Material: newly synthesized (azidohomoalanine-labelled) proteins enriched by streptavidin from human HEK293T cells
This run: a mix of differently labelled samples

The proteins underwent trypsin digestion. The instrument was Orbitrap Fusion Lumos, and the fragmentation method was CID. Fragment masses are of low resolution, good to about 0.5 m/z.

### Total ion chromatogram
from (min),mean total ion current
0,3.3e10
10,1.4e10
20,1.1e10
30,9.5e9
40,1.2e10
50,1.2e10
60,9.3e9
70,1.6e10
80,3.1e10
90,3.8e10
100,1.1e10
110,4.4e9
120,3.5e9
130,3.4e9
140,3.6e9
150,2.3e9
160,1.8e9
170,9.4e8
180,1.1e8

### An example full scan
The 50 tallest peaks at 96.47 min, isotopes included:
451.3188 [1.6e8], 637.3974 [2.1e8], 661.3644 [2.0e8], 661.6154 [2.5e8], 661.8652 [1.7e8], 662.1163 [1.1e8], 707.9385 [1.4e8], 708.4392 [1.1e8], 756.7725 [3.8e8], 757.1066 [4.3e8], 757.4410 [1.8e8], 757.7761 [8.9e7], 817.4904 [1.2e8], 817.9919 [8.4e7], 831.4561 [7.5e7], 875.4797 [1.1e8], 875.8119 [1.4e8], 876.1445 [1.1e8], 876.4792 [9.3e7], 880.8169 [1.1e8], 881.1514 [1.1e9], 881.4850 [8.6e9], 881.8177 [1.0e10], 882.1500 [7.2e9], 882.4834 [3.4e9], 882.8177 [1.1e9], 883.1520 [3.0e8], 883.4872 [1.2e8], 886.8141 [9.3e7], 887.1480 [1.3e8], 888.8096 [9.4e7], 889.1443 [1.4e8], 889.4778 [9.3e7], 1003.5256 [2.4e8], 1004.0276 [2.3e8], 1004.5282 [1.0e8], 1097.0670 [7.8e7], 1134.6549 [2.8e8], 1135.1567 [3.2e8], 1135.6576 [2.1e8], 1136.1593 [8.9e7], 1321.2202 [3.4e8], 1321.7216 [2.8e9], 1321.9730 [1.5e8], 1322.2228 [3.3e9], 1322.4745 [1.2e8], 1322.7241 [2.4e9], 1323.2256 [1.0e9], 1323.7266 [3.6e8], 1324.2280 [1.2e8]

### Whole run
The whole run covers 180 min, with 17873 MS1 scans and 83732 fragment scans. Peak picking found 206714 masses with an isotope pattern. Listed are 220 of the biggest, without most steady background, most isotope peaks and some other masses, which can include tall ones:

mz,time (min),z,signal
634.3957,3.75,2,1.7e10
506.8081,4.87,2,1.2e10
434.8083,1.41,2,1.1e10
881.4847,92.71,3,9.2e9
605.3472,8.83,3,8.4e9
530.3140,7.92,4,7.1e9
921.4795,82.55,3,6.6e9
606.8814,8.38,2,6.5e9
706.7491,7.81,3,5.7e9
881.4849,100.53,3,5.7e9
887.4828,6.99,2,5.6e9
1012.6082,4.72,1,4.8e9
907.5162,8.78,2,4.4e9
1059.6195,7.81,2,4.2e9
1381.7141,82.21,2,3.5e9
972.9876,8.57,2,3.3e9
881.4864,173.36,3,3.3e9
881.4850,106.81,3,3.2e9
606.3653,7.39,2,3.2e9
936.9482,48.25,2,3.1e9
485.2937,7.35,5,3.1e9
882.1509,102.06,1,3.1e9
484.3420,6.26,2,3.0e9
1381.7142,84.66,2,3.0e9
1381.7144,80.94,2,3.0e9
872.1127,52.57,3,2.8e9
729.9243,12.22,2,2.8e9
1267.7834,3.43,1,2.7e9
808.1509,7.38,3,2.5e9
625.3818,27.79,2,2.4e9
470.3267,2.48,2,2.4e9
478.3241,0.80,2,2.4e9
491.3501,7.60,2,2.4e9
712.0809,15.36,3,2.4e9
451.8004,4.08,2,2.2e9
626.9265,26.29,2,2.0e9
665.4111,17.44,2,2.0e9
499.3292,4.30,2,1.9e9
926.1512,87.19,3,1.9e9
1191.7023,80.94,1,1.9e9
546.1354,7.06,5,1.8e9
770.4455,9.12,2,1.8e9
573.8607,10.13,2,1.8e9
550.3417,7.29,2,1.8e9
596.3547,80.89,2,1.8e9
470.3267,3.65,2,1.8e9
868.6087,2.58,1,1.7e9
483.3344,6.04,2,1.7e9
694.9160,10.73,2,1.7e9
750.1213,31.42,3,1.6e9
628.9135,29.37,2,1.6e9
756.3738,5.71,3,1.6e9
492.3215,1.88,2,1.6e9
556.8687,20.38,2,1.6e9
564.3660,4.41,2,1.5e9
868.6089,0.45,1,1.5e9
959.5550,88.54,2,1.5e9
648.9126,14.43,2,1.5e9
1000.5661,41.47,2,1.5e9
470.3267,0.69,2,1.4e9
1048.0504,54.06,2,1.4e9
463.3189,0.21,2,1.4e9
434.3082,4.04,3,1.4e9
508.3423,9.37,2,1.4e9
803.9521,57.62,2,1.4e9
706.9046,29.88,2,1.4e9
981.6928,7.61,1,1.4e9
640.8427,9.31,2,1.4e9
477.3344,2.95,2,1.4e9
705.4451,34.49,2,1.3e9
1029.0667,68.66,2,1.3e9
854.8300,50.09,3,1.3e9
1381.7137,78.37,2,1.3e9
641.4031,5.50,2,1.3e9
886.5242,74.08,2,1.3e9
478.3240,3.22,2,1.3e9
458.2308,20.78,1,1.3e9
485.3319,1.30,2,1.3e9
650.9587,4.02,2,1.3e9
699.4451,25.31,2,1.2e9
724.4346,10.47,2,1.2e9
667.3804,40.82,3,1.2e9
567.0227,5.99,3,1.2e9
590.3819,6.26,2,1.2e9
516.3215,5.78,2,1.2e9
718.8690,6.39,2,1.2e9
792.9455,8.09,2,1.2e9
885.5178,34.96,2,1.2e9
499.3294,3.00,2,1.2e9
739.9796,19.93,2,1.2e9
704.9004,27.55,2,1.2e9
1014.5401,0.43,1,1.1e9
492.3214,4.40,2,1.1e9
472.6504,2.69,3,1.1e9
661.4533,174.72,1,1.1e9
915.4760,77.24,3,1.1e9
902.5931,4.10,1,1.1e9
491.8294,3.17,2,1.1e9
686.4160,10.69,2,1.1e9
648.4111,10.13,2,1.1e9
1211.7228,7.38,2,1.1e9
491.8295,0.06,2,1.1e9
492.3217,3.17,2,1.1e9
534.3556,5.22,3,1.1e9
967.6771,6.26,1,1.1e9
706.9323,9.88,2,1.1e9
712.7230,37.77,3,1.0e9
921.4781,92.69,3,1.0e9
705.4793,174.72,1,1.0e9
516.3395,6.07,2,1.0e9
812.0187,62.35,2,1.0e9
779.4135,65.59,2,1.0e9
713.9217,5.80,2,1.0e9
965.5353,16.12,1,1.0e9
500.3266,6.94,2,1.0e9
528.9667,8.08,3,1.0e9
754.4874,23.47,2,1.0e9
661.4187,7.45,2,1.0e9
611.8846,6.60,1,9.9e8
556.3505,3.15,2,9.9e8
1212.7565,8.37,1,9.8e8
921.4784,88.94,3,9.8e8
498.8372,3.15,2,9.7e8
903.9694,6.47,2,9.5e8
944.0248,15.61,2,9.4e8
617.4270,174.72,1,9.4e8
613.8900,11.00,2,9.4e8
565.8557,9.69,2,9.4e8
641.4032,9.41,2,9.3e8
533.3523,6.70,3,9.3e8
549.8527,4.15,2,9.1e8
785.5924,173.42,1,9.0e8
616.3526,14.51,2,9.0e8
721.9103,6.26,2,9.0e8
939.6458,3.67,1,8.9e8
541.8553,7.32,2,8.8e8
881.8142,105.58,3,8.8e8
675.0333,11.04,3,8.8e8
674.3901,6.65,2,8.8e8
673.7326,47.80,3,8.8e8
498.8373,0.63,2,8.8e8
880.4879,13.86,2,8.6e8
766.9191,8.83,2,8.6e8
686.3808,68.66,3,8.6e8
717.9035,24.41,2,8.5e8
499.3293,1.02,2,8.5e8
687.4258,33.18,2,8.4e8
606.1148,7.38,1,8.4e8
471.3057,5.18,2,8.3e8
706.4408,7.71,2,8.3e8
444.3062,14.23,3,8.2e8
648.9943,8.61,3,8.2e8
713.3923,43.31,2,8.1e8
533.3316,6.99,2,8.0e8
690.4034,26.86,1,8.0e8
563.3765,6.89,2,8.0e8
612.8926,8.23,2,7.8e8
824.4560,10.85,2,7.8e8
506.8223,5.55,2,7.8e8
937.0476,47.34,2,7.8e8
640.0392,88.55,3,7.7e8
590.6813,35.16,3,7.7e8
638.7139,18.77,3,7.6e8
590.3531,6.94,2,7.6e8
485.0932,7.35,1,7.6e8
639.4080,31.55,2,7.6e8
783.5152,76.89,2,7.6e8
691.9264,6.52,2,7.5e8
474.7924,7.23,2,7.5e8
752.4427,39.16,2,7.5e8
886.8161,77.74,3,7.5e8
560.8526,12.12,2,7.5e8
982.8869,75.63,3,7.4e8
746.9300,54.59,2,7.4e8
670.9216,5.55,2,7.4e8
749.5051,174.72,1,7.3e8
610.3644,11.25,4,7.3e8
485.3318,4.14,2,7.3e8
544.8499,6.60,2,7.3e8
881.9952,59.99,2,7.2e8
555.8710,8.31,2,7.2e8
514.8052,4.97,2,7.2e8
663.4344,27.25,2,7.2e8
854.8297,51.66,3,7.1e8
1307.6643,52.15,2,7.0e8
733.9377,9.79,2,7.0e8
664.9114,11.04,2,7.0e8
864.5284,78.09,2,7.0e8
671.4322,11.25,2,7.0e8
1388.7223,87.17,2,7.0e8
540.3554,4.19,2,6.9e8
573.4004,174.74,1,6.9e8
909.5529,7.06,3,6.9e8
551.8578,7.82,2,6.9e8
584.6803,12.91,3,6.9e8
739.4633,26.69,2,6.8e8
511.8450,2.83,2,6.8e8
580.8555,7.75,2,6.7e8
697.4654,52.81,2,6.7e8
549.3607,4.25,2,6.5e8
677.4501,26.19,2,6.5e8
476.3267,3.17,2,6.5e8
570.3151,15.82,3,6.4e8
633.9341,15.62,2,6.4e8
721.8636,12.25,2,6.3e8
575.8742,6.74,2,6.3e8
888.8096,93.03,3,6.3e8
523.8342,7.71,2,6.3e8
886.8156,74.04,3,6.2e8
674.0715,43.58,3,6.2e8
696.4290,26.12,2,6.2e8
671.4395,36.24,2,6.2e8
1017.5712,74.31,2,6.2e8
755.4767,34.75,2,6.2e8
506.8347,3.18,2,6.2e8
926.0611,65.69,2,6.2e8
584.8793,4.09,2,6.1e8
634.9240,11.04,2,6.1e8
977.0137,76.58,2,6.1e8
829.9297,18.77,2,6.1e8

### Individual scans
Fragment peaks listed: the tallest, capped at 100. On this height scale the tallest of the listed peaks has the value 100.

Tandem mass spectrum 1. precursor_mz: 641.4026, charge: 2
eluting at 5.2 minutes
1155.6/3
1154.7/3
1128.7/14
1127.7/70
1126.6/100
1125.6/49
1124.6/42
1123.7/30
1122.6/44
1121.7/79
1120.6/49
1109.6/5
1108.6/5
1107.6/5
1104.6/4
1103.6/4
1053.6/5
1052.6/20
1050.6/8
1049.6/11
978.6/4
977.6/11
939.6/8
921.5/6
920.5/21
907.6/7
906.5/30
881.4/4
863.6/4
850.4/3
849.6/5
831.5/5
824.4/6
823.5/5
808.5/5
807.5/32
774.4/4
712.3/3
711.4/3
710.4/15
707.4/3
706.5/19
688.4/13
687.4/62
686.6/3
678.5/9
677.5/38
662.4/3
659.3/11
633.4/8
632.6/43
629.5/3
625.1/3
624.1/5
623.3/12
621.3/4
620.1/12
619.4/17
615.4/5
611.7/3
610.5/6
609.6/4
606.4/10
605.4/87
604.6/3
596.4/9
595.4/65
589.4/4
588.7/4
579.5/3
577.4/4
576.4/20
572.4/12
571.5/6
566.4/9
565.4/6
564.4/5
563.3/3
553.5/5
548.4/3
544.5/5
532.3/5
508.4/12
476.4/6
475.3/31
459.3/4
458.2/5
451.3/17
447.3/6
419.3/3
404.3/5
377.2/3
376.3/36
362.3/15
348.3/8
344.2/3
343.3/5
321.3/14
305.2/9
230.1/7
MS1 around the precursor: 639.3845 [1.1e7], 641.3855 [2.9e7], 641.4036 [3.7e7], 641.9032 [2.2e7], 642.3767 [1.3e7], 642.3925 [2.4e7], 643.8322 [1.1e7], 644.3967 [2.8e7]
Likeliest peptide: (+304.21)-AVTTPGK(+304.21) (prob. 0.99)
Matched peaks:
ion	m/z
a1	348.3
b1	376.3
b1 13C	377.2
a2	447.3
y1	451.3
b2	475.3
b2 13C	476.4
y2	508.4
a3	548.4
b3	576.4
b3 13C	577.4
y3	605.4
y3 13C	606.4
precursor-H2O++	632.6
b4-H2O	659.3
b4	677.5
b4 13C	678.5
y4	706.5
y4 13C	707.4
b5	774.4
y5	807.5
y5 13C	808.5
b6	831.5
y6	906.5
y6 13C	907.6

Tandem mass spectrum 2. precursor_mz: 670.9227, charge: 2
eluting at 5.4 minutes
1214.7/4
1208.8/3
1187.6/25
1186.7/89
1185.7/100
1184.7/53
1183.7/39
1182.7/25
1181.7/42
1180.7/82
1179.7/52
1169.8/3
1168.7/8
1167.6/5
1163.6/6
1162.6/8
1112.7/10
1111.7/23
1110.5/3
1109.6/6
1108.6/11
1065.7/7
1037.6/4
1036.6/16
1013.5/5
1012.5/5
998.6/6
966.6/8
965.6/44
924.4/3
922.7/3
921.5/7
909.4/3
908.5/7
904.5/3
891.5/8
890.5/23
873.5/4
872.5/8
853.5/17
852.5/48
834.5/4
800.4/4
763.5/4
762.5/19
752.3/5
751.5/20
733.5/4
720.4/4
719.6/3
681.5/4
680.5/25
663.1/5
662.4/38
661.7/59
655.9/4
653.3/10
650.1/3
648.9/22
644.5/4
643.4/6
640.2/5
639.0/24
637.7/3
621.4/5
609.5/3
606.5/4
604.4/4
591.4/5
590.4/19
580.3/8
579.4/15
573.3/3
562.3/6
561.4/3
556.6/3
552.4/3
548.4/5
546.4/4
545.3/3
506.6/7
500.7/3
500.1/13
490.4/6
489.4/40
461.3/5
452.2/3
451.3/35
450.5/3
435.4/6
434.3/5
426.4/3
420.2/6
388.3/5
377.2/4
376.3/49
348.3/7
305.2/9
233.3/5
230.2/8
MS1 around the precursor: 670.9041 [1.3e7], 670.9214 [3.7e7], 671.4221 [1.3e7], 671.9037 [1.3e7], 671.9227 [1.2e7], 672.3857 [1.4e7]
Likeliest peptide: (+304.21)-LATATGAK(+304.21) (prob. 0.65); alternatively (+304.21)-ALTATGAK(+304.21) (prob. 0.30)
The order of two neighbouring residues is in doubt.
Matched peaks, assuming the first:
ion	m/z
y5++	376.3
y1-NH3	434.3
y1	451.3
y1 13C	452.2
a2	461.3
b2	489.4
b2 13C	490.4
y3-H2O	561.4
y3	579.4
b3	590.4
b3 13C	591.4
b4-H2O	643.4
precursor-H2O++	661.7
y4	680.5
y4 13C	681.5
y5-H2O	733.5
y5	751.5
y5 13C	752.3
b5	762.5
b5 13C	763.5
y6-H2O	834.5
y6	852.5
y6 13C	853.5
b7-H2O	872.5
b7-H2O 13C	873.5
b7	890.5
b7 13C	891.5

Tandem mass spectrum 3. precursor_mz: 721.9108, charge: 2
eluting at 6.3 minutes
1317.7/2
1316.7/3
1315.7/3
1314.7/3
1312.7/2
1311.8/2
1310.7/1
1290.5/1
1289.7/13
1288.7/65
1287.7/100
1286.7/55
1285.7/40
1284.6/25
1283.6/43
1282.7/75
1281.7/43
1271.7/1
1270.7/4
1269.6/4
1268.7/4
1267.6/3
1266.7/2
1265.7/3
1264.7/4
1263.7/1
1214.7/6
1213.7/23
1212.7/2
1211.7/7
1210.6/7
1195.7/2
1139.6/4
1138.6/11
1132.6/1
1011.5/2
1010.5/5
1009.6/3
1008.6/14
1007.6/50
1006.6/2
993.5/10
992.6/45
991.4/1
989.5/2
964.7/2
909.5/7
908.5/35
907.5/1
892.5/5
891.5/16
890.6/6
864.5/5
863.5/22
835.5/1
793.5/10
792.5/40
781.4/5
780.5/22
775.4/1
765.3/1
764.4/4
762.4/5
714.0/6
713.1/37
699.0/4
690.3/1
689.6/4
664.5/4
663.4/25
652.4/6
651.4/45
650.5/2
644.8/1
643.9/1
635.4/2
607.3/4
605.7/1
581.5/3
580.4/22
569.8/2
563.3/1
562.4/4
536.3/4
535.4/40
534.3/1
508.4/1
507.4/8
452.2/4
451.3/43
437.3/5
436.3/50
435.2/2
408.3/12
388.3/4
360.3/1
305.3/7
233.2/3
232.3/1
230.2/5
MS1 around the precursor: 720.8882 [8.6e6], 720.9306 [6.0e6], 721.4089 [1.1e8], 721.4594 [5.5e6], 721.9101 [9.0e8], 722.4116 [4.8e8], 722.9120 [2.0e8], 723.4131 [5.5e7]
Likeliest peptide: (+304.21)-MVQEAEK(+304.21) (prob. 0.99)
Matched peaks:
ion	m/z
a1	408.3
b1	436.3
b1 13C	437.3
y1	451.3
y1 13C	452.2
a2	507.4
b2	535.4
b2 13C	536.3
y2-H2O	562.4
y2	580.4
y2 13C	581.5
y3	651.4
y3 13C	652.4
b3	663.4
b3 13C	664.5
precursor-H2O++	713.1
y4-H2O	762.4
a4	764.4
y4	780.5
y4 13C	781.4
b4	792.5
b4 13C	793.5
b5	863.5
b5 13C	864.5
y5-H2O	890.6
y5-NH3	891.5
y5-NH3 13C	892.5
y5	908.5
y5 13C	909.5
b6	992.6
b6 13C	993.5
y6	1007.6
y6 13C	1008.6

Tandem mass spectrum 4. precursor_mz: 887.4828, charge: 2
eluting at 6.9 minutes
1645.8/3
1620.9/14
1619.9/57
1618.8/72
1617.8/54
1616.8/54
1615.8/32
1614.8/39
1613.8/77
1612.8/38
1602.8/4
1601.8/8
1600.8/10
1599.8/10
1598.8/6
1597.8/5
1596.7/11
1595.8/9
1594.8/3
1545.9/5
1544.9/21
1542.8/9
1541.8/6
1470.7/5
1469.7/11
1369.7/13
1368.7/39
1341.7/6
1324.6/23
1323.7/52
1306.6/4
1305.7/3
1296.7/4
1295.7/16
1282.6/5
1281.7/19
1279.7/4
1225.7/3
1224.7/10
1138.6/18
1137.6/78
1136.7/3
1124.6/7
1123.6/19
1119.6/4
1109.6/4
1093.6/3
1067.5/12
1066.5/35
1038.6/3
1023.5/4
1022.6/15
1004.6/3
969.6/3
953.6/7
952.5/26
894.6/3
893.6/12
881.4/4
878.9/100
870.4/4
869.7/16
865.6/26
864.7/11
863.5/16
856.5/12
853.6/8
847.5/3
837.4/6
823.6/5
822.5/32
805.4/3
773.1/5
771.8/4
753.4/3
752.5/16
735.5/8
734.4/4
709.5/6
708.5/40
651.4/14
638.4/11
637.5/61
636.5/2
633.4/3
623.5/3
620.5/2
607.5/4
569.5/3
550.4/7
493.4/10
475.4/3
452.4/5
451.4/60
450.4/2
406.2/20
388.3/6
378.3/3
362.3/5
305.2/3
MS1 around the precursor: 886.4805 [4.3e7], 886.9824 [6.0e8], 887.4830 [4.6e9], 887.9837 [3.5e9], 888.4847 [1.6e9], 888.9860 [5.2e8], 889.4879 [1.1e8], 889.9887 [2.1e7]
Likeliest peptide: (+304.21)-TSGTTEANAWK(+304.21) (prob. 0.99)
Matched peaks:
ion	m/z
a1	378.3
b1	406.2
y1	451.4
y1 13C	452.4
b2-H2O	475.4
b2	493.4
b3	550.4
y2-NH3	620.5
a4	623.5
b4-H2O	633.4
y2	637.5
y2 13C	638.4
b4	651.4
y3	708.5
y3 13C	709.5
b5-H2O	734.4
b5	752.5
b5 13C	753.4
y4-NH3	805.4
y4	822.5
y4 13C	823.6
b6-H2O	863.5
b6-H2O 13C	864.7
precursor-H2O++	878.9
b6	881.4
y5	893.6
y5 13C	894.6
b7	952.5
b7 13C	953.6
y6-H2O	1004.6
y6	1022.6
y6 13C	1023.5
a8	1038.6
b8	1066.5
b8 13C	1067.5
b9-H2O	1119.6
y7	1123.6
y7 13C	1124.6
b9	1137.6
b9 13C	1138.6
y8	1224.7
y8 13C	1225.7
y9	1281.7
y9 13C	1282.6
a10	1295.7
b10-H2O	1305.7
b10	1323.7
b10 13C	1324.6
y10	1368.7
y10 13C	1369.7

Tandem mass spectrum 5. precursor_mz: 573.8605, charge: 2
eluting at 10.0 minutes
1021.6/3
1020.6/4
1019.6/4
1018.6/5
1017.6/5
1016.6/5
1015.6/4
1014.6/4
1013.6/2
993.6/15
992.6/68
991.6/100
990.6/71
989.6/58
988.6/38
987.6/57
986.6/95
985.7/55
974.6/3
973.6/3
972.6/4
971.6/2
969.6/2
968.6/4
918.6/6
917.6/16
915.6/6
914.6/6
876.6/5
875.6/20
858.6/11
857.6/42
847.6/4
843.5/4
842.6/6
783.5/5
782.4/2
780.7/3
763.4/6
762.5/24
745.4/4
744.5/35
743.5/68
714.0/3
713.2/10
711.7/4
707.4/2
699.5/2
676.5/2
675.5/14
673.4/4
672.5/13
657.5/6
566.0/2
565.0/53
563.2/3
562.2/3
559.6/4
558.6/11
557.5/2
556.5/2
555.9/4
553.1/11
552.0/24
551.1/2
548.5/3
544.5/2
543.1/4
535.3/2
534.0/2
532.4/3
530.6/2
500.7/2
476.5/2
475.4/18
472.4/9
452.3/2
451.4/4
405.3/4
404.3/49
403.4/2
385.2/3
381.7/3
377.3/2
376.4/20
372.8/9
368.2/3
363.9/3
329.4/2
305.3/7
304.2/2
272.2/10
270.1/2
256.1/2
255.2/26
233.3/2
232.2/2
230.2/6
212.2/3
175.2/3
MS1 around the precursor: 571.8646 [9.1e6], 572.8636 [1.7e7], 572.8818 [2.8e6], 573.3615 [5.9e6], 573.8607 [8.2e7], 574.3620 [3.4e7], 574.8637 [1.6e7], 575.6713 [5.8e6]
Likeliest peptide: (+304.21)-VATVSLPR (prob. 0.99)
Matched peaks:
ion	m/z
y1	175.2
y2-NH3	255.2
y2	272.2
y3-NH3	368.2
a1	376.4
y3	385.2
b1	404.3
b1 13C	405.3
y4	472.4
b2	475.4
b2 13C	476.5
a3	548.5
precursor-H2O++	565.0
b4-H2O	657.5
y6	672.5
y6 13C	673.4
b4	675.5
b4 13C	676.5
y7	743.5
y7 13C	744.5
b5	762.5
b5 13C	763.4
a6	847.6
b6-H2O	857.6
b6-H2O 13C	858.6
b6	875.6
b6 13C	876.6
b7	972.6
b7 13C	973.6

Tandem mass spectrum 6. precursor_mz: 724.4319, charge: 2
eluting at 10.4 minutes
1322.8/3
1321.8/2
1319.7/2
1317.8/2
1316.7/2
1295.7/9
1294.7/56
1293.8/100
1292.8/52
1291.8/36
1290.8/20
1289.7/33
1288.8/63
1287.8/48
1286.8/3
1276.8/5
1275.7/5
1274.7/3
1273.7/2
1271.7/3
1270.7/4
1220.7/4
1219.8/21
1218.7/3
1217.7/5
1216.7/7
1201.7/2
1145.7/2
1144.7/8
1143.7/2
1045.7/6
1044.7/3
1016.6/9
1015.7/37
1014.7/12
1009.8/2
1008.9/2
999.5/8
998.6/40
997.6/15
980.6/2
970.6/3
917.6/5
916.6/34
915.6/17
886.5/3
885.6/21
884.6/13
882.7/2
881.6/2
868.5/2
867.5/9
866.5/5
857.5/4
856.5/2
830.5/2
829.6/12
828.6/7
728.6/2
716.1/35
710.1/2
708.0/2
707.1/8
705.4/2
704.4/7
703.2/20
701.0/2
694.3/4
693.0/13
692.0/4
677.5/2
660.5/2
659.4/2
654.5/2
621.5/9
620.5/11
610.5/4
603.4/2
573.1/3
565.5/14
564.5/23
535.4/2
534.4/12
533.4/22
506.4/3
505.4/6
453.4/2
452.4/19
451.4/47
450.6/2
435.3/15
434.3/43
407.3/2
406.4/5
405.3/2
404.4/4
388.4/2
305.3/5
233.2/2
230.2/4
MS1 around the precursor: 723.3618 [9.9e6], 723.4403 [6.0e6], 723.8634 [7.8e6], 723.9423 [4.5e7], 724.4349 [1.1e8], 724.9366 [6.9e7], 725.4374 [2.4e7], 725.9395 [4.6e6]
Likeliest peptide: (+304.21)-EVSTYIK(+304.21) (prob. 0.95)
Matched peaks:
ion	m/z
a1	406.4
b1	434.3
b1 13C	435.3
y1	451.4
y1 13C	452.4
a2	505.4
b2	533.4
y2	564.5
b3	620.5
y4	828.6
b5-H2O	866.5
b5-NH3	867.5
b5-NH3 13C	868.5
b5	884.6
y5	915.6
b6	997.6
y6	1014.7

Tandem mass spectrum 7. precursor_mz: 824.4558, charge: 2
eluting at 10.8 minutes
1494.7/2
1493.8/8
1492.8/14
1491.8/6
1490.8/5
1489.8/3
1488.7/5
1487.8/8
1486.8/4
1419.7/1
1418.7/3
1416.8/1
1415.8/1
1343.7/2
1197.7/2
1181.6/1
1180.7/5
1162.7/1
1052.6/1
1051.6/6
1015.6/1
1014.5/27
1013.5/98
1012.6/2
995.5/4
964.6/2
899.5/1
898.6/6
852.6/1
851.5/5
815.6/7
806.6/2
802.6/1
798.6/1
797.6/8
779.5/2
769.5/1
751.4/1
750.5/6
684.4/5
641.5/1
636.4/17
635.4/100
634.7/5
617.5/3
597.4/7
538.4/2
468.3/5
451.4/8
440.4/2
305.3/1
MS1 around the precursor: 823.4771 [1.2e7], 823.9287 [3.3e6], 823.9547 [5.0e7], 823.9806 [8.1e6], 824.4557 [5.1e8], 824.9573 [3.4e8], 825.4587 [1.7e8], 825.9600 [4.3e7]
Likeliest peptide: (+304.21)-YESLTDPSK(+304.21) (prob. 0.99)
Matched peaks:
ion	m/z
y1	451.4
b1	468.3
y2	538.4
b2	597.4
y3-H2O	617.5
y3	635.4
y3 13C	636.4
b3	684.4
y4	750.5
y4 13C	751.4
b4-H2O	779.5
b4	797.6
b4 13C	798.6
precursor-H2O++	815.6
y5	851.5
y5 13C	852.6
b5	898.6
b5 13C	899.5
y6	964.6
b6-H2O	995.5
b6	1013.5
b6 13C	1014.5
y7	1051.6
y7 13C	1052.6
y8-H2O	1162.7
y8	1180.7
y8 13C	1181.6
b8	1197.7

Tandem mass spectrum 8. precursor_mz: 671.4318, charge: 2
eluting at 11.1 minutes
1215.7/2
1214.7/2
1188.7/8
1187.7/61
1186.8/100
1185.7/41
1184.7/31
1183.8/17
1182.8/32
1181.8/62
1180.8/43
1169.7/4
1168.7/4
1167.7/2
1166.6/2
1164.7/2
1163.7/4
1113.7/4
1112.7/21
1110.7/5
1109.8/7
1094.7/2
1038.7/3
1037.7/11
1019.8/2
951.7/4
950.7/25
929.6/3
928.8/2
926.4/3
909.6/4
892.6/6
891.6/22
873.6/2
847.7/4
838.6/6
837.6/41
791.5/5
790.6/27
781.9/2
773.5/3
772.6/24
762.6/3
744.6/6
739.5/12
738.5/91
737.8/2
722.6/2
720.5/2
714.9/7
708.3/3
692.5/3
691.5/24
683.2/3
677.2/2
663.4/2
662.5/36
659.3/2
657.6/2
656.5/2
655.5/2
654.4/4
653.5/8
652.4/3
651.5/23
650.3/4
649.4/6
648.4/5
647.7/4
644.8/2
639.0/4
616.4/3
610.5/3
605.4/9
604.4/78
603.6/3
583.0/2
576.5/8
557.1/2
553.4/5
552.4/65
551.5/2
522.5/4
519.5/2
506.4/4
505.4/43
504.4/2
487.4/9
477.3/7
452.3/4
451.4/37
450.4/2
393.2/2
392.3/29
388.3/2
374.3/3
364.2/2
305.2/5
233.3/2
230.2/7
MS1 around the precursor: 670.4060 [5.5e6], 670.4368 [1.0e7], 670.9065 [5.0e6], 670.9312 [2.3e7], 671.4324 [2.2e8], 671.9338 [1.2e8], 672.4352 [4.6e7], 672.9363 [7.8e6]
Likeliest peptide: (+304.21)-SLVSVTK(+304.21) (prob. 0.99)
Matched peaks:
ion	m/z
b1	392.3
b1 13C	393.2
y1	451.4
y1 13C	452.3
a2	477.3
b2-H2O	487.4
b2	505.4
b2 13C	506.4
y2	552.4
y2 13C	553.4
a3	576.5
b3	604.4
b3 13C	605.4
y3	651.5
y3 13C	652.4
precursor-H2O++	662.5
b4	691.5
b4 13C	692.5
y4-H2O	720.5
y4	738.5
y4 13C	739.5
a5	762.6
b5-H2O	772.6
b5-H2O 13C	773.5
b5	790.6
b5 13C	791.5
y5	837.6
y5 13C	838.6
b6-H2O	873.6
b6	891.6
b6 13C	892.6
y6	950.7
y6 13C	951.7

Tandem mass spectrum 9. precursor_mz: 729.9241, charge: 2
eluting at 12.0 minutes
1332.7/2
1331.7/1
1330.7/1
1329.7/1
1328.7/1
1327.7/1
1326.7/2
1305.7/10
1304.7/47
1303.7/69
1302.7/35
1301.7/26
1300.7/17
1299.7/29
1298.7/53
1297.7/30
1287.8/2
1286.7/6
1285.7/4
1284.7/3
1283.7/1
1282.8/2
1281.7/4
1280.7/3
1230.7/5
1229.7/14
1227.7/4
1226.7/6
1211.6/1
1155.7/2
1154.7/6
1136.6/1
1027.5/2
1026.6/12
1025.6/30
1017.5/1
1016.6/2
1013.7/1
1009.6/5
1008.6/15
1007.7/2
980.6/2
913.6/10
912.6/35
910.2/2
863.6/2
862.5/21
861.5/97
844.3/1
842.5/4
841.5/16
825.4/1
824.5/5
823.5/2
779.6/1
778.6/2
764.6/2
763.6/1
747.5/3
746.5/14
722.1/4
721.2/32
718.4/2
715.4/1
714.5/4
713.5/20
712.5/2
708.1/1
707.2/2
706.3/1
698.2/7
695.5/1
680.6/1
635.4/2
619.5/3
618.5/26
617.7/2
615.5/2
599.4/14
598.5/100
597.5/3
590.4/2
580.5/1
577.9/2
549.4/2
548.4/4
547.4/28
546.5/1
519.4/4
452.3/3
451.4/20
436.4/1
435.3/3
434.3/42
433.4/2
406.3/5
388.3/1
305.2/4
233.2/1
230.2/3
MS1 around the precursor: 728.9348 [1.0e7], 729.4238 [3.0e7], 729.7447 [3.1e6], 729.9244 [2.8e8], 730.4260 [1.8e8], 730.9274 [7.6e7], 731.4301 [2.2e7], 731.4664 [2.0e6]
Likeliest peptide: (+304.21)-EIAQDFK(+304.21) (prob. 0.99)
Matched peaks:
ion	m/z
a1	406.3
b1	434.3
b1 13C	435.3
y1	451.4
y1 13C	452.3
a2	519.4
b2	547.4
b2 13C	548.4
y2	598.5
y2 13C	599.4
b3	618.5
b3 13C	619.5
y3	713.5
y3 13C	714.5
precursor-H2O++	721.2
b4	746.5
b4 13C	747.5
y4-H2O	823.5
y4-NH3	824.5
y4-NH3 13C	825.4
y4	841.5
y4 13C	842.5
b5	861.5
b5 13C	862.5
y5	912.6
y5 13C	913.6
a6	980.6
y6-H2O	1007.7
b6	1008.6
b6 13C	1009.6
y6	1025.6
y6 13C	1026.6

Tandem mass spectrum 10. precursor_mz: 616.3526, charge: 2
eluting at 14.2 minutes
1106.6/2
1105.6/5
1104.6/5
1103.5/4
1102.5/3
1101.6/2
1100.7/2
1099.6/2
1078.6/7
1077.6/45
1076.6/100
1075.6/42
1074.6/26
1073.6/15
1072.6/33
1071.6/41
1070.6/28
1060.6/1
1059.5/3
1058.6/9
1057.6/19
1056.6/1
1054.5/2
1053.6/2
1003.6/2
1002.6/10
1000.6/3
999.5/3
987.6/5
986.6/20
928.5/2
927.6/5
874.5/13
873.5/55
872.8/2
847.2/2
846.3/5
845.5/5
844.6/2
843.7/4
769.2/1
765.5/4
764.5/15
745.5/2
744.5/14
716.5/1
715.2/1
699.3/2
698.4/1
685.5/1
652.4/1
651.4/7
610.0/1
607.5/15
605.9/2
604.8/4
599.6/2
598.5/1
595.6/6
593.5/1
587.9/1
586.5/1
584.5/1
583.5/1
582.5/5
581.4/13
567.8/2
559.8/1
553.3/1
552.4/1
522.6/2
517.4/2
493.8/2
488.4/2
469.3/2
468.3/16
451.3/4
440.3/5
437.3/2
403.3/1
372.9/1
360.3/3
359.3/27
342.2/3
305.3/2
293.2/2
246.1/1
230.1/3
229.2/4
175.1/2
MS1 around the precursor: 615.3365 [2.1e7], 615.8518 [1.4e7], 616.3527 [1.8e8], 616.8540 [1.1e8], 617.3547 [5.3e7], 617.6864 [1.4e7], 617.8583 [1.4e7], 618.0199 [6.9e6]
Likeliest peptide: (+304.21)-YLYEIAR (prob. 0.99)
Matched peaks:
ion	m/z
y1	175.1
y2-NH3	229.2
y3-NH3	342.2
y3	359.3
y3 13C	360.3
a1	440.3
b1	468.3
b1 13C	469.3
y4	488.4
b2	581.4
b2 13C	582.5
precursor-H2O++	607.5
y5	651.4
y5 13C	652.4
b3	744.5
b3 13C	745.5
y6	764.5
y6 13C	765.5
a4	845.5
b4	873.5
b4 13C	874.5
b5	986.6
b5 13C	987.6
b6	1057.6
b6 13C	1058.6

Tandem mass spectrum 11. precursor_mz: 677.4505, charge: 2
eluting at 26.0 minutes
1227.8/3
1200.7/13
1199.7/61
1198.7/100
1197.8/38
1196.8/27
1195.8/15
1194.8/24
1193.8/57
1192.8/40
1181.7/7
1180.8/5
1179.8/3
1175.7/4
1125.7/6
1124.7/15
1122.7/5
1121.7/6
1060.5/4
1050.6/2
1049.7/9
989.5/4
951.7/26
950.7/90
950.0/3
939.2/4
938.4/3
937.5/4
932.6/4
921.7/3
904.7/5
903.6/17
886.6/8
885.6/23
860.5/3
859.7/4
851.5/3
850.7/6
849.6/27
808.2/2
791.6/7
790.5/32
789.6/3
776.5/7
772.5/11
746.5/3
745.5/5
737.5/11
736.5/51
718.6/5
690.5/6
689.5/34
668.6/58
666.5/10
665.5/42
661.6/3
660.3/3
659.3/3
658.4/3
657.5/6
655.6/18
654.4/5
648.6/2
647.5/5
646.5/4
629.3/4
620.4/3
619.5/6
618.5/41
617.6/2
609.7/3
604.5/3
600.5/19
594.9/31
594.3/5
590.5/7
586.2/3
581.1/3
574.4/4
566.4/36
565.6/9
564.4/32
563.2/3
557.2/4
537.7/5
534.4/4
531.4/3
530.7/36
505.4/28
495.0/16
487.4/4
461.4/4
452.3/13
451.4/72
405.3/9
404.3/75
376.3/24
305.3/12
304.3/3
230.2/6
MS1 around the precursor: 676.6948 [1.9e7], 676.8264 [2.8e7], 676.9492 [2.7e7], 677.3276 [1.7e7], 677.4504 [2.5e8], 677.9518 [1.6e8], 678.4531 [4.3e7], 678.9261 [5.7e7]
Likeliest peptide: (+304.21)-VTLATLK(+304.21) (prob. 0.99)
Matched peaks:
ion	m/z
a1	376.3
b1	404.3
b1 13C	405.3
y1	451.4
y1 13C	452.3
b2-H2O	487.4
b2	505.4
y2	564.4
a3	590.5
b3-H2O	600.5
b3	618.5
b3 13C	619.5
y3-H2O	647.5
y3-H2O 13C	648.6
y3	665.5
y3 13C	666.5
precursor-H2O++	668.6
b4	689.5
b4 13C	690.5
y4-H2O	718.6
y4	736.5
y4 13C	737.5
b5-H2O	772.5
b5	790.5
b5 13C	791.6
y5	849.6
y5 13C	850.7
b6-H2O	885.6
b6-H2O 13C	886.6
b6	903.6
b6 13C	904.7
y6-H2O	932.6
y6	950.7
y6 13C	951.7

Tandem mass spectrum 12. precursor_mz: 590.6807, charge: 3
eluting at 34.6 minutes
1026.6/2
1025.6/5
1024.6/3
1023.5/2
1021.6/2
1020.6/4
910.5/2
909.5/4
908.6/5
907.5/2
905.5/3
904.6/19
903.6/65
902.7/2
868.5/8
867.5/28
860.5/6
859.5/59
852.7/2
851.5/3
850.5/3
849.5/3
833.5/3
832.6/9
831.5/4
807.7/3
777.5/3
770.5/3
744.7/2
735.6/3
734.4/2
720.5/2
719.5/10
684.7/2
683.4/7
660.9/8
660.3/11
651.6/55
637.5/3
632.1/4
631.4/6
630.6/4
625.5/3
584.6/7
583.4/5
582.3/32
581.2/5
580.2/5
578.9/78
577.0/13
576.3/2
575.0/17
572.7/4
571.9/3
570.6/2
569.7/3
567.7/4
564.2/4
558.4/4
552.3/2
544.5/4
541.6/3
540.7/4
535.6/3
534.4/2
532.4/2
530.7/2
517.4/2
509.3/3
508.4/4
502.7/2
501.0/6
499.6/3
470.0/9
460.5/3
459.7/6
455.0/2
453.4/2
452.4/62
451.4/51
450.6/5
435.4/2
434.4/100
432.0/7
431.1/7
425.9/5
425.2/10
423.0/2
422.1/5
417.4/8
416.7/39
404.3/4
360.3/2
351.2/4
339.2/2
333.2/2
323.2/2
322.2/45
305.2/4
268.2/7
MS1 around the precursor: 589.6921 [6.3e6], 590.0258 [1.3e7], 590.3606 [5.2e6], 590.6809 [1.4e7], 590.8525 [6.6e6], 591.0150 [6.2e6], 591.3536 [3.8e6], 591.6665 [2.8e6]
Likeliest peptide: (+304.21)-EITALAPSTMK(+304.21) (prob. 0.99)
Matched peaks:
ion	m/z
b5++	416.7
y5-H2O++	425.2
y5++ or b1	434.4
y1	451.4
b6++	452.4
y6++	470.0
y2	582.3
y2 13C	583.4
b10-H2O++	651.6
y3	683.4
b4	719.5
b4 13C	720.5
y4	770.5
b5	832.6
b5 13C	833.5
y5	867.5
y5 13C	868.5
b6	903.6
b6 13C	904.6

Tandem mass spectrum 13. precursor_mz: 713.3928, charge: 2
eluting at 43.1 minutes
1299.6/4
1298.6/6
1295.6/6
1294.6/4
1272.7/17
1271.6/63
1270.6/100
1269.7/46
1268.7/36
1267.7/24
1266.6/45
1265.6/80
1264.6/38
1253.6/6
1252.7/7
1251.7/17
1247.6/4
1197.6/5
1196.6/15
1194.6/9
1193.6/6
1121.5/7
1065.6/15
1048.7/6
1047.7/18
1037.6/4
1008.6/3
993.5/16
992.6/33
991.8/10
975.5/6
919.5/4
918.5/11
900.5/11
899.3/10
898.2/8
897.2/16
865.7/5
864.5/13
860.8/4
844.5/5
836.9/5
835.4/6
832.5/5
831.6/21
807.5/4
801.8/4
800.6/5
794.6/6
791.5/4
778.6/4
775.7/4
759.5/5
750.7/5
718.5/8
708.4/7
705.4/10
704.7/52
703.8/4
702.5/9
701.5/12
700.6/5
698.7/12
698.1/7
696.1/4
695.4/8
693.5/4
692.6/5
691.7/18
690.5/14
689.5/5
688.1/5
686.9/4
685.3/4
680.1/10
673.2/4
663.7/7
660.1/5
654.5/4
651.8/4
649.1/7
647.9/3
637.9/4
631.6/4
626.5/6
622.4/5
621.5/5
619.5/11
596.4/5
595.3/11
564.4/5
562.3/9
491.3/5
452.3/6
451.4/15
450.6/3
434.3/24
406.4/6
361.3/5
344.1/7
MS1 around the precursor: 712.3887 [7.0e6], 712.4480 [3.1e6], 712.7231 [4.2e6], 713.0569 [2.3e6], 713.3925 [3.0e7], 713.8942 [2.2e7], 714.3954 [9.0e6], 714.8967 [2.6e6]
Likeliest peptide: (+304.21)-EQGVLSFWR (prob. 0.99)
Matched peaks:
ion	m/z
y2	361.3
a1	406.4
b1	434.3
y3-NH3	491.3
b2	562.3
y4	595.3
y4 13C	596.4
b3	619.5
a4 or y5-H2O	690.5
precursor-H2O++	704.7
precursor-NH3++	705.4
y5	708.4
b4	718.5
y6	807.5
b5	831.6
b5 13C	832.5
y7	864.5
y7 13C	865.7
b6-H2O	900.5
b6	918.5
b6 13C	919.5
y8-NH3	975.5
y8	992.6
y8 13C	993.5
a7	1037.6
b7-H2O	1047.7
b7	1065.6
b8	1251.7
b8 13C	1252.7

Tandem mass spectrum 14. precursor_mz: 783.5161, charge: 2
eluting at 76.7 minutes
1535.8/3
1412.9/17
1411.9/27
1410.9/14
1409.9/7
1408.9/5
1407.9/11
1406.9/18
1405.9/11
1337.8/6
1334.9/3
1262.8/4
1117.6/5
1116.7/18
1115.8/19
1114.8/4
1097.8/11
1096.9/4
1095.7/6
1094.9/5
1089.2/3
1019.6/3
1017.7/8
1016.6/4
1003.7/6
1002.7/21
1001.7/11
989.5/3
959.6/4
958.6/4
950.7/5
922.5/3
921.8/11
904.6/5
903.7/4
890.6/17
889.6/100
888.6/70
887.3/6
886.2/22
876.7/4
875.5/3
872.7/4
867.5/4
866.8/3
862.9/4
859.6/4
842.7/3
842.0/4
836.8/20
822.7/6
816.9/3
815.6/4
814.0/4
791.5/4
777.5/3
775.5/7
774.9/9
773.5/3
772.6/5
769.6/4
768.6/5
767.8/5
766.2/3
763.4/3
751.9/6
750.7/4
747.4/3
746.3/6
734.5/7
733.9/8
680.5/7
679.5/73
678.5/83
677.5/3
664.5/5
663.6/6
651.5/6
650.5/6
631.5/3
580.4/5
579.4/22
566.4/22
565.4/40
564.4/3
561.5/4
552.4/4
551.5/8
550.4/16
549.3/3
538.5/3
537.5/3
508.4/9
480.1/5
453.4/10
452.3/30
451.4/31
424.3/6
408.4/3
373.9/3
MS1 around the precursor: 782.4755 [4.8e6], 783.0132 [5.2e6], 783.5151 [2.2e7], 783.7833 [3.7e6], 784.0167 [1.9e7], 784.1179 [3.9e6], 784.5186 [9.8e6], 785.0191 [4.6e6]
Likeliest peptide: (+304.21)-FIIPQIVK(+304.21) (prob. 0.99)
Matched peaks:
ion	m/z
a1	424.3
y1	451.4
a2	537.5
y2	550.4
y2 13C	551.5
b2	565.4
a3	650.5
y3	663.6
b3	678.5
precursor-H2O++	774.9
b4	775.5
y4	791.5
y5	888.6
b5	903.7
y6	1001.7
b6	1016.6
b7-H2O or y7-NH3	1097.8
y7	1114.8
b7	1115.8

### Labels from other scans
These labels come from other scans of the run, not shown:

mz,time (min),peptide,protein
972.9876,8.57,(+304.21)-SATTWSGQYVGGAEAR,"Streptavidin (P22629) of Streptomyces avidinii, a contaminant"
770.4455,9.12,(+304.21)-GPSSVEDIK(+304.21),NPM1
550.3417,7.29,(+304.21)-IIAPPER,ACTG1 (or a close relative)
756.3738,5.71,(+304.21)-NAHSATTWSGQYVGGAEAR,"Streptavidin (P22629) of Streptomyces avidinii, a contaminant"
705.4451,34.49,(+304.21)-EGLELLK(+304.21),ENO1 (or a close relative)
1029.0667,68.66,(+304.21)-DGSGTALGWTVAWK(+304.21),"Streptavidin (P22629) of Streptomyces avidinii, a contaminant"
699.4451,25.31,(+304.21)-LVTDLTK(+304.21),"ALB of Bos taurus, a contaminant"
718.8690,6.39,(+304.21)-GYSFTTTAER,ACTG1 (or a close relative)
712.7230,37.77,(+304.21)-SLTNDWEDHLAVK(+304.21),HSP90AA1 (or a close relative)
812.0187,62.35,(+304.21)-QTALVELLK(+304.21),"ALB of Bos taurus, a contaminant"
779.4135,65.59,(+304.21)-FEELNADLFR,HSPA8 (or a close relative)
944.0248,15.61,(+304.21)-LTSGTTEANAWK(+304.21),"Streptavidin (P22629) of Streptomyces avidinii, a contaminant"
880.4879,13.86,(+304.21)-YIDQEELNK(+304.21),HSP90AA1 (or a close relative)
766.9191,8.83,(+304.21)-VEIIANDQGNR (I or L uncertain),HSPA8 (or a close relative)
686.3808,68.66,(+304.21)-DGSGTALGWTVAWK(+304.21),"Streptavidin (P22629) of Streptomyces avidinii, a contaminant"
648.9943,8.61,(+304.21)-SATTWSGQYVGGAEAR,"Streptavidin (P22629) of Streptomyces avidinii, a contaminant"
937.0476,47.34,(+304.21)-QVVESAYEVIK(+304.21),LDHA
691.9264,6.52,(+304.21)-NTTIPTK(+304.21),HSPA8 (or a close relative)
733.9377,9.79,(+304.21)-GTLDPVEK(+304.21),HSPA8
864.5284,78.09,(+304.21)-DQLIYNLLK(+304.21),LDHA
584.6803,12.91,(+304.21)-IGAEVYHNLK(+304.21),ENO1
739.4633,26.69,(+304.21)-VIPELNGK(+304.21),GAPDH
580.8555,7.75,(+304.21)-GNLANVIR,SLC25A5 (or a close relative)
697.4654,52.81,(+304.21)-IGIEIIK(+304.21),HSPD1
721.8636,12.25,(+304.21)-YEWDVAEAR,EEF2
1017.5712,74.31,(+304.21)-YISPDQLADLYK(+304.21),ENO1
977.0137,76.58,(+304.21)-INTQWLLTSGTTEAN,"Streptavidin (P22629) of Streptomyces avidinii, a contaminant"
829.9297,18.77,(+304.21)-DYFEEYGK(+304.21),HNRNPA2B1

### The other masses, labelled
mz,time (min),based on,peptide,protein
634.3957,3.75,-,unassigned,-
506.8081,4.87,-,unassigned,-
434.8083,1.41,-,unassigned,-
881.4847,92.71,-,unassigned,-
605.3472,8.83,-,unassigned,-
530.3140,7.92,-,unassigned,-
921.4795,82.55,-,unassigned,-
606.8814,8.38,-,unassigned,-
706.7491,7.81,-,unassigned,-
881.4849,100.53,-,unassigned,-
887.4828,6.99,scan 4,(+304.21)-TSGTTEANAWK(+304.21),"Streptavidin (P22629) of Streptomyces avidinii, a contaminant"
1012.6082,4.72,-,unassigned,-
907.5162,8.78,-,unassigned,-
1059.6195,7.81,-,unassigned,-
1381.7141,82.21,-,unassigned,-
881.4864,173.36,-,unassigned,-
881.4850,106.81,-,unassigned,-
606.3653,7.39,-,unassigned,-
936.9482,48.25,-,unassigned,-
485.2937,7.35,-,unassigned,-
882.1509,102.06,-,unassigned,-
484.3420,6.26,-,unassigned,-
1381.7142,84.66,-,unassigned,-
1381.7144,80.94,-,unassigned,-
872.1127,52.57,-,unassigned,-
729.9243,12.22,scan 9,(+304.21)-EIAQDFK(+304.21),H3C1 (or a close relative)
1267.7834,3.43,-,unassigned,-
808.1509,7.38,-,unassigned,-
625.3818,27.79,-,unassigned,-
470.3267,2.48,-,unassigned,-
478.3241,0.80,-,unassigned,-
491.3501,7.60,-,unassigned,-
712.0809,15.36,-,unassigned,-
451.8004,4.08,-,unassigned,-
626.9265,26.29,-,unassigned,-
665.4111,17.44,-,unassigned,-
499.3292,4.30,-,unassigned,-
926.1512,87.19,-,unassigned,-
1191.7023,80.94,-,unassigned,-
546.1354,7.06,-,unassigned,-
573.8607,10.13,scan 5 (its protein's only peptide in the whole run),(+304.21)-VATVSLPR,"Trypsin (P00761) of Sus scrofa, a contaminant (rests on one peptide)"
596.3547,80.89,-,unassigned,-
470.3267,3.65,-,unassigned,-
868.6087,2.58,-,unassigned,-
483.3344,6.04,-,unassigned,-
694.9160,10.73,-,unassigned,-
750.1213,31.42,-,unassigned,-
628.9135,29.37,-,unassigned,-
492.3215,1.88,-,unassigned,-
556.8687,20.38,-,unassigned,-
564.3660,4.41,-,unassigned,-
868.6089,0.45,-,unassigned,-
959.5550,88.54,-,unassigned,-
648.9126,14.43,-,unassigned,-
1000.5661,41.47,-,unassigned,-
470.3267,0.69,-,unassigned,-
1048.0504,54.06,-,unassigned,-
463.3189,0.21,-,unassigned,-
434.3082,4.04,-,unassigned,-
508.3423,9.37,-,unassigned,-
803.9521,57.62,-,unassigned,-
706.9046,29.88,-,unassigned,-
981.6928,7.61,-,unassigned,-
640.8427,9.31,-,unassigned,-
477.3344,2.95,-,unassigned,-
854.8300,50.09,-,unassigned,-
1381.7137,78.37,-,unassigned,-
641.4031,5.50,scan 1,(+304.21)-AVTTPGK(+304.21),NCL
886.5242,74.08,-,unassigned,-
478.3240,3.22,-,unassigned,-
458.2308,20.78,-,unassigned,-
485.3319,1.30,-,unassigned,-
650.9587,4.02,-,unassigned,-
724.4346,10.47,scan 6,(+304.21)-EVSTYIK(+304.21),EEF1A1 (or a close relative)
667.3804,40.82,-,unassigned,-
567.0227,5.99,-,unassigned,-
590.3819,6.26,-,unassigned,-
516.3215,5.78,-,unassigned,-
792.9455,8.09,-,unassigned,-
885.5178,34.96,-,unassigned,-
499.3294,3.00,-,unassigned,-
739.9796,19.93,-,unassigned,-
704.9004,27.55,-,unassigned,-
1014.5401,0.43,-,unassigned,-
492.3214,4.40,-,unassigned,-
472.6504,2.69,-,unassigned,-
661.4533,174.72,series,"probably an ethoxylated polymer, one of a series with steps of C2H4O",-
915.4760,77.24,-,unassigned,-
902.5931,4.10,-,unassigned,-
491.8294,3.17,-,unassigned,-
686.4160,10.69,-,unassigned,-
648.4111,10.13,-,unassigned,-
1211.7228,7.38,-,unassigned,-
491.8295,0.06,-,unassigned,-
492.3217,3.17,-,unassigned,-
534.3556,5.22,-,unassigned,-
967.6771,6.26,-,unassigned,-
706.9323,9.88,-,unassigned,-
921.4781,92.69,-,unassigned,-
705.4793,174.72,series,"probably an ethoxylated polymer, one of a series with steps of C2H4O",-
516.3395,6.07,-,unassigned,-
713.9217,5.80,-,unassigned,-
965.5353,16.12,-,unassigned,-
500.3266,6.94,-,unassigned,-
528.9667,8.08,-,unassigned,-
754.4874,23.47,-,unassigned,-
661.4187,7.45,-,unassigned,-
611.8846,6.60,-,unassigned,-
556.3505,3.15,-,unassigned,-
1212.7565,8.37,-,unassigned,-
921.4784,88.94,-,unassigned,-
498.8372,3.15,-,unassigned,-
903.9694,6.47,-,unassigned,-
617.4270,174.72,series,"probably an ethoxylated polymer, one of a series with steps of C2H4O",-
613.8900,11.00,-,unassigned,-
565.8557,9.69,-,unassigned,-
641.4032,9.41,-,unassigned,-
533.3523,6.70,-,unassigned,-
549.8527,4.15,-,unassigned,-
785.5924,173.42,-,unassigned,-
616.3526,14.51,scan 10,(+304.21)-YLYEIAR,"ALB of Bos taurus, a contaminant"
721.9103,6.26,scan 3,(+304.21)-MVQEAEK(+304.21),HSPA8 (or a close relative)
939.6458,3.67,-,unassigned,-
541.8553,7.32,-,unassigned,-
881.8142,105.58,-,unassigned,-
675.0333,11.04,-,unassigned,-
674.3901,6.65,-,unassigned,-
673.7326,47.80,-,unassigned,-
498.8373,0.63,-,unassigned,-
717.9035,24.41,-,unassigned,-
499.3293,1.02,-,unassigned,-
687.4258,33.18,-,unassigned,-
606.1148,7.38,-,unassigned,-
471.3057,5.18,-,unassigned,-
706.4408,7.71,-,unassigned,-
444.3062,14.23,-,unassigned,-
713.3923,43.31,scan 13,(+304.21)-EQGVLSFWR,SLC25A5 (or a close relative)
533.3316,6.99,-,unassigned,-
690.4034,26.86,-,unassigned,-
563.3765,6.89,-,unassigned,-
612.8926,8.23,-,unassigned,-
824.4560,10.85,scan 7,(+304.21)-YESLTDPSK(+304.21),HSP90AA1 (or a close relative)
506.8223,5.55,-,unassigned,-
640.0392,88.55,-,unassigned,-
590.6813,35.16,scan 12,(+304.21)-EITALAPSTMK(+304.21),ACTG1 (or a close relative)
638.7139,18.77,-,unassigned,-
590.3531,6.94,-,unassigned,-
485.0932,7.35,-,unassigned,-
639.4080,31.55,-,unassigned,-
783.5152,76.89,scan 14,(+304.21)-FIIPQIVK(+304.21),LDHB
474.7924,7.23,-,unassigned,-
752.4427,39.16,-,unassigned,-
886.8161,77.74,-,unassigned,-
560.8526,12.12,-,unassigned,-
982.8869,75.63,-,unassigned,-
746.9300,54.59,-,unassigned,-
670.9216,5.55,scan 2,(+304.21)-LATATGAK(+304.21) (uncertain),"WDR11, if the peptide is right"
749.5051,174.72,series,"probably an ethoxylated polymer, one of a series with steps of C2H4O",-
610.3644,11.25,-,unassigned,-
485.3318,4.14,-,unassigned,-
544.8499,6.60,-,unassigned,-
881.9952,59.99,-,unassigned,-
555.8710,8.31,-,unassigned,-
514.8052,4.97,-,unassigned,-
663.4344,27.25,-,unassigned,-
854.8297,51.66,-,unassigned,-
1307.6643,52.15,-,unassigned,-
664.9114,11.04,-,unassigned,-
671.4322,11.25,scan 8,(+304.21)-SLVSVTK(+304.21),HSP90AB1 (or a close relative)
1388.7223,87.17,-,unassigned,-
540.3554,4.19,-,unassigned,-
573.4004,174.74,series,"probably an ethoxylated polymer, one of a series with steps of C2H4O",-
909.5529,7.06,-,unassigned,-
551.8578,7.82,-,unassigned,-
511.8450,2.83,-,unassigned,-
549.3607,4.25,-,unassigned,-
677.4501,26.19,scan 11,(+304.21)-VTLATLK(+304.21),NPM1
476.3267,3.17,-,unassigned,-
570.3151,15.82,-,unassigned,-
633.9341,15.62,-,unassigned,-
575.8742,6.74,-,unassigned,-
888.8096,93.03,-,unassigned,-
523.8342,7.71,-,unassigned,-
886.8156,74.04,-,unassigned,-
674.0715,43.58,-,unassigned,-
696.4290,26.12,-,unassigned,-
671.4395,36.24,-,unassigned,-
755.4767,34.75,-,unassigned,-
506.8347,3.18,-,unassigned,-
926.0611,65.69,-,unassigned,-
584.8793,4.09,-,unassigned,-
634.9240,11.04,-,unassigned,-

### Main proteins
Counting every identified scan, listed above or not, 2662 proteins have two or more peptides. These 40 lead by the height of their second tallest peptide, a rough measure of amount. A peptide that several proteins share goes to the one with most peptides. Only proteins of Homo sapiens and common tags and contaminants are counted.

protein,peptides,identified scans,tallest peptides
"Streptavidin (P22629, Streptomyces avidinii), a common contaminant",33,178,1.1e10 5.6e9 3.3e9
"Histone H3.1 (H3C1, P68431) (or a close relative)",5,5,2.8e9 1.4e9 4.6e8
"Actin, cytoplasmic 2 (ACTG1, P63261) (or a close relative)",25,50,1.8e9 1.2e9 7.7e8
"Elongation factor 1-alpha 1 (EEF1A1, P68104) (or a close relative)",23,45,1.3e9 1.2e9 1.2e9
"Albumin (ALB, P02769, Bos taurus), a common contaminant",23,27,1.4e9 1.2e9 1.0e9
"Heat shock protein HSP 90-alpha (HSP90AA1, P07900)",33,45,1.7e9 1.0e9 8.6e8
"Heat shock cognate 71 kDa protein (HSPA8, P11142)",35,50,1.0e9 9.0e8 9.0e8
"14-3-3 protein epsilon (YWHAE, P62258)",15,25,1.0e9 8.4e8 3.7e8
"Ubiquitin-ribosomal protein eL40 fusion protein (UBA52, P62987) (or a close relative)",9,11,1.6e9 8.2e8 4.2e8
"Alpha-enolase (ENO1, P06733)",22,42,1.3e9 8.0e8 6.9e8
"L-lactate dehydrogenase A chain (LDHA, P00338)",14,19,7.8e8 7.0e8 3.8e8
"Glyceraldehyde-3-phosphate dehydrogenase (GAPDH, P04406)",24,49,7.8e8 6.8e8 5.6e8
"ADP/ATP translocase 2 (SLC25A5, P05141)",18,23,8.1e8 6.7e8 5.2e8
"Nucleophosmin (NPM1, P06748)",8,19,1.8e9 6.5e8 5.6e8
"60 kDa heat shock protein, mitochondrial (HSPD1, P10809)",30,63,6.7e8 6.0e8 4.9e8
"Tubulin alpha-1A chain (TUBA1A, Q71U36) (or a close relative)",20,27,1.1e9 6.0e8 5.7e8
"Eukaryotic initiation factor 4A-I (EIF4A1, P60842)",28,46,5.7e8 5.6e8 4.7e8
"L-lactate dehydrogenase B chain (LDHB, P07195)",14,20,7.6e8 5.6e8 4.7e8
"Elongation factor 2 (EEF2, P13639)",36,54,6.3e8 5.3e8 4.9e8
"Heat shock 70 kDa protein 1A (HSPA1A, P0DMV8)",24,40,6.0e8 5.2e8 2.2e8
"Heterogeneous nuclear ribonucleoproteins A2/B1 (HNRNPA2B1, P22626)",15,21,6.1e8 4.9e8 4.6e8
"Heat shock protein HSP 90-beta (HSP90AB1, P08238)",17,21,7.0e8 4.8e8 3.4e8
"Pyruvate kinase PKM (PKM, P14618)",20,33,5.6e8 4.4e8 2.9e8
"Tubulin beta chain (TUBB, P07437)",26,50,4.6e8 4.1e8 3.9e8
"Small ribosomal subunit protein uS3 (RPS3, P23396)",14,16,4.2e8 4.1e8 2.8e8
"Histone H2B type 1-D (H2BC5, P58876) (or a close relative)",8,11,1.6e9 3.8e8 3.1e8
"Small ribosomal subunit protein RACK1 (RACK1, P63244)",9,18,4.6e8 3.7e8 3.3e8
"GTP-binding nuclear protein Ran (RAN, P62826)",5,5,5.0e8 3.7e8 1.0e7
"Fructose-bisphosphate aldolase A (ALDOA, P04075)",15,24,4.0e8 3.4e8 2.3e8
"Profilin-1 (PFN1, P07737)",6,10,3.6e8 3.1e8 2.7e8
"Vimentin (VIM, P08670)",20,30,3.1e8 3.0e8 2.8e8
"Large ribosomal subunit protein eL8 (RPL7A, P62424)",10,10,3.9e8 3.0e8 1.5e8
"Heterogeneous nuclear ribonucleoprotein K (HNRNPK, P61978)",21,27,4.4e8 2.9e8 2.7e8
"Large ribosomal subunit protein eL33 (RPL35A, P18077)",5,5,3.1e8 2.9e8 2.4e8
"Heterogeneous nuclear ribonucleoprotein U (HNRNPU, Q00839)",25,34,2.9e8 2.7e8 1.9e8
"Elongation factor 1-gamma (EEF1G, P26641)",21,25,2.8e8 2.7e8 2.6e8
"Probable ATP-dependent RNA helicase DDX5 (DDX5, P17844)",15,17,2.9e8 2.7e8 2.7e8
"Large ribosomal subunit protein uL3 (RPL3, P39023)",11,14,2.9e8 2.6e8 2.6e8
"Small ribosomal subunit protein uS4 (RPS9, P46781)",8,8,2.8e8 2.5e8 1.6e8
"Small ribosomal subunit protein uS17 (RPS11, P62280)",6,6,4.0e8 2.5e8 2.1e8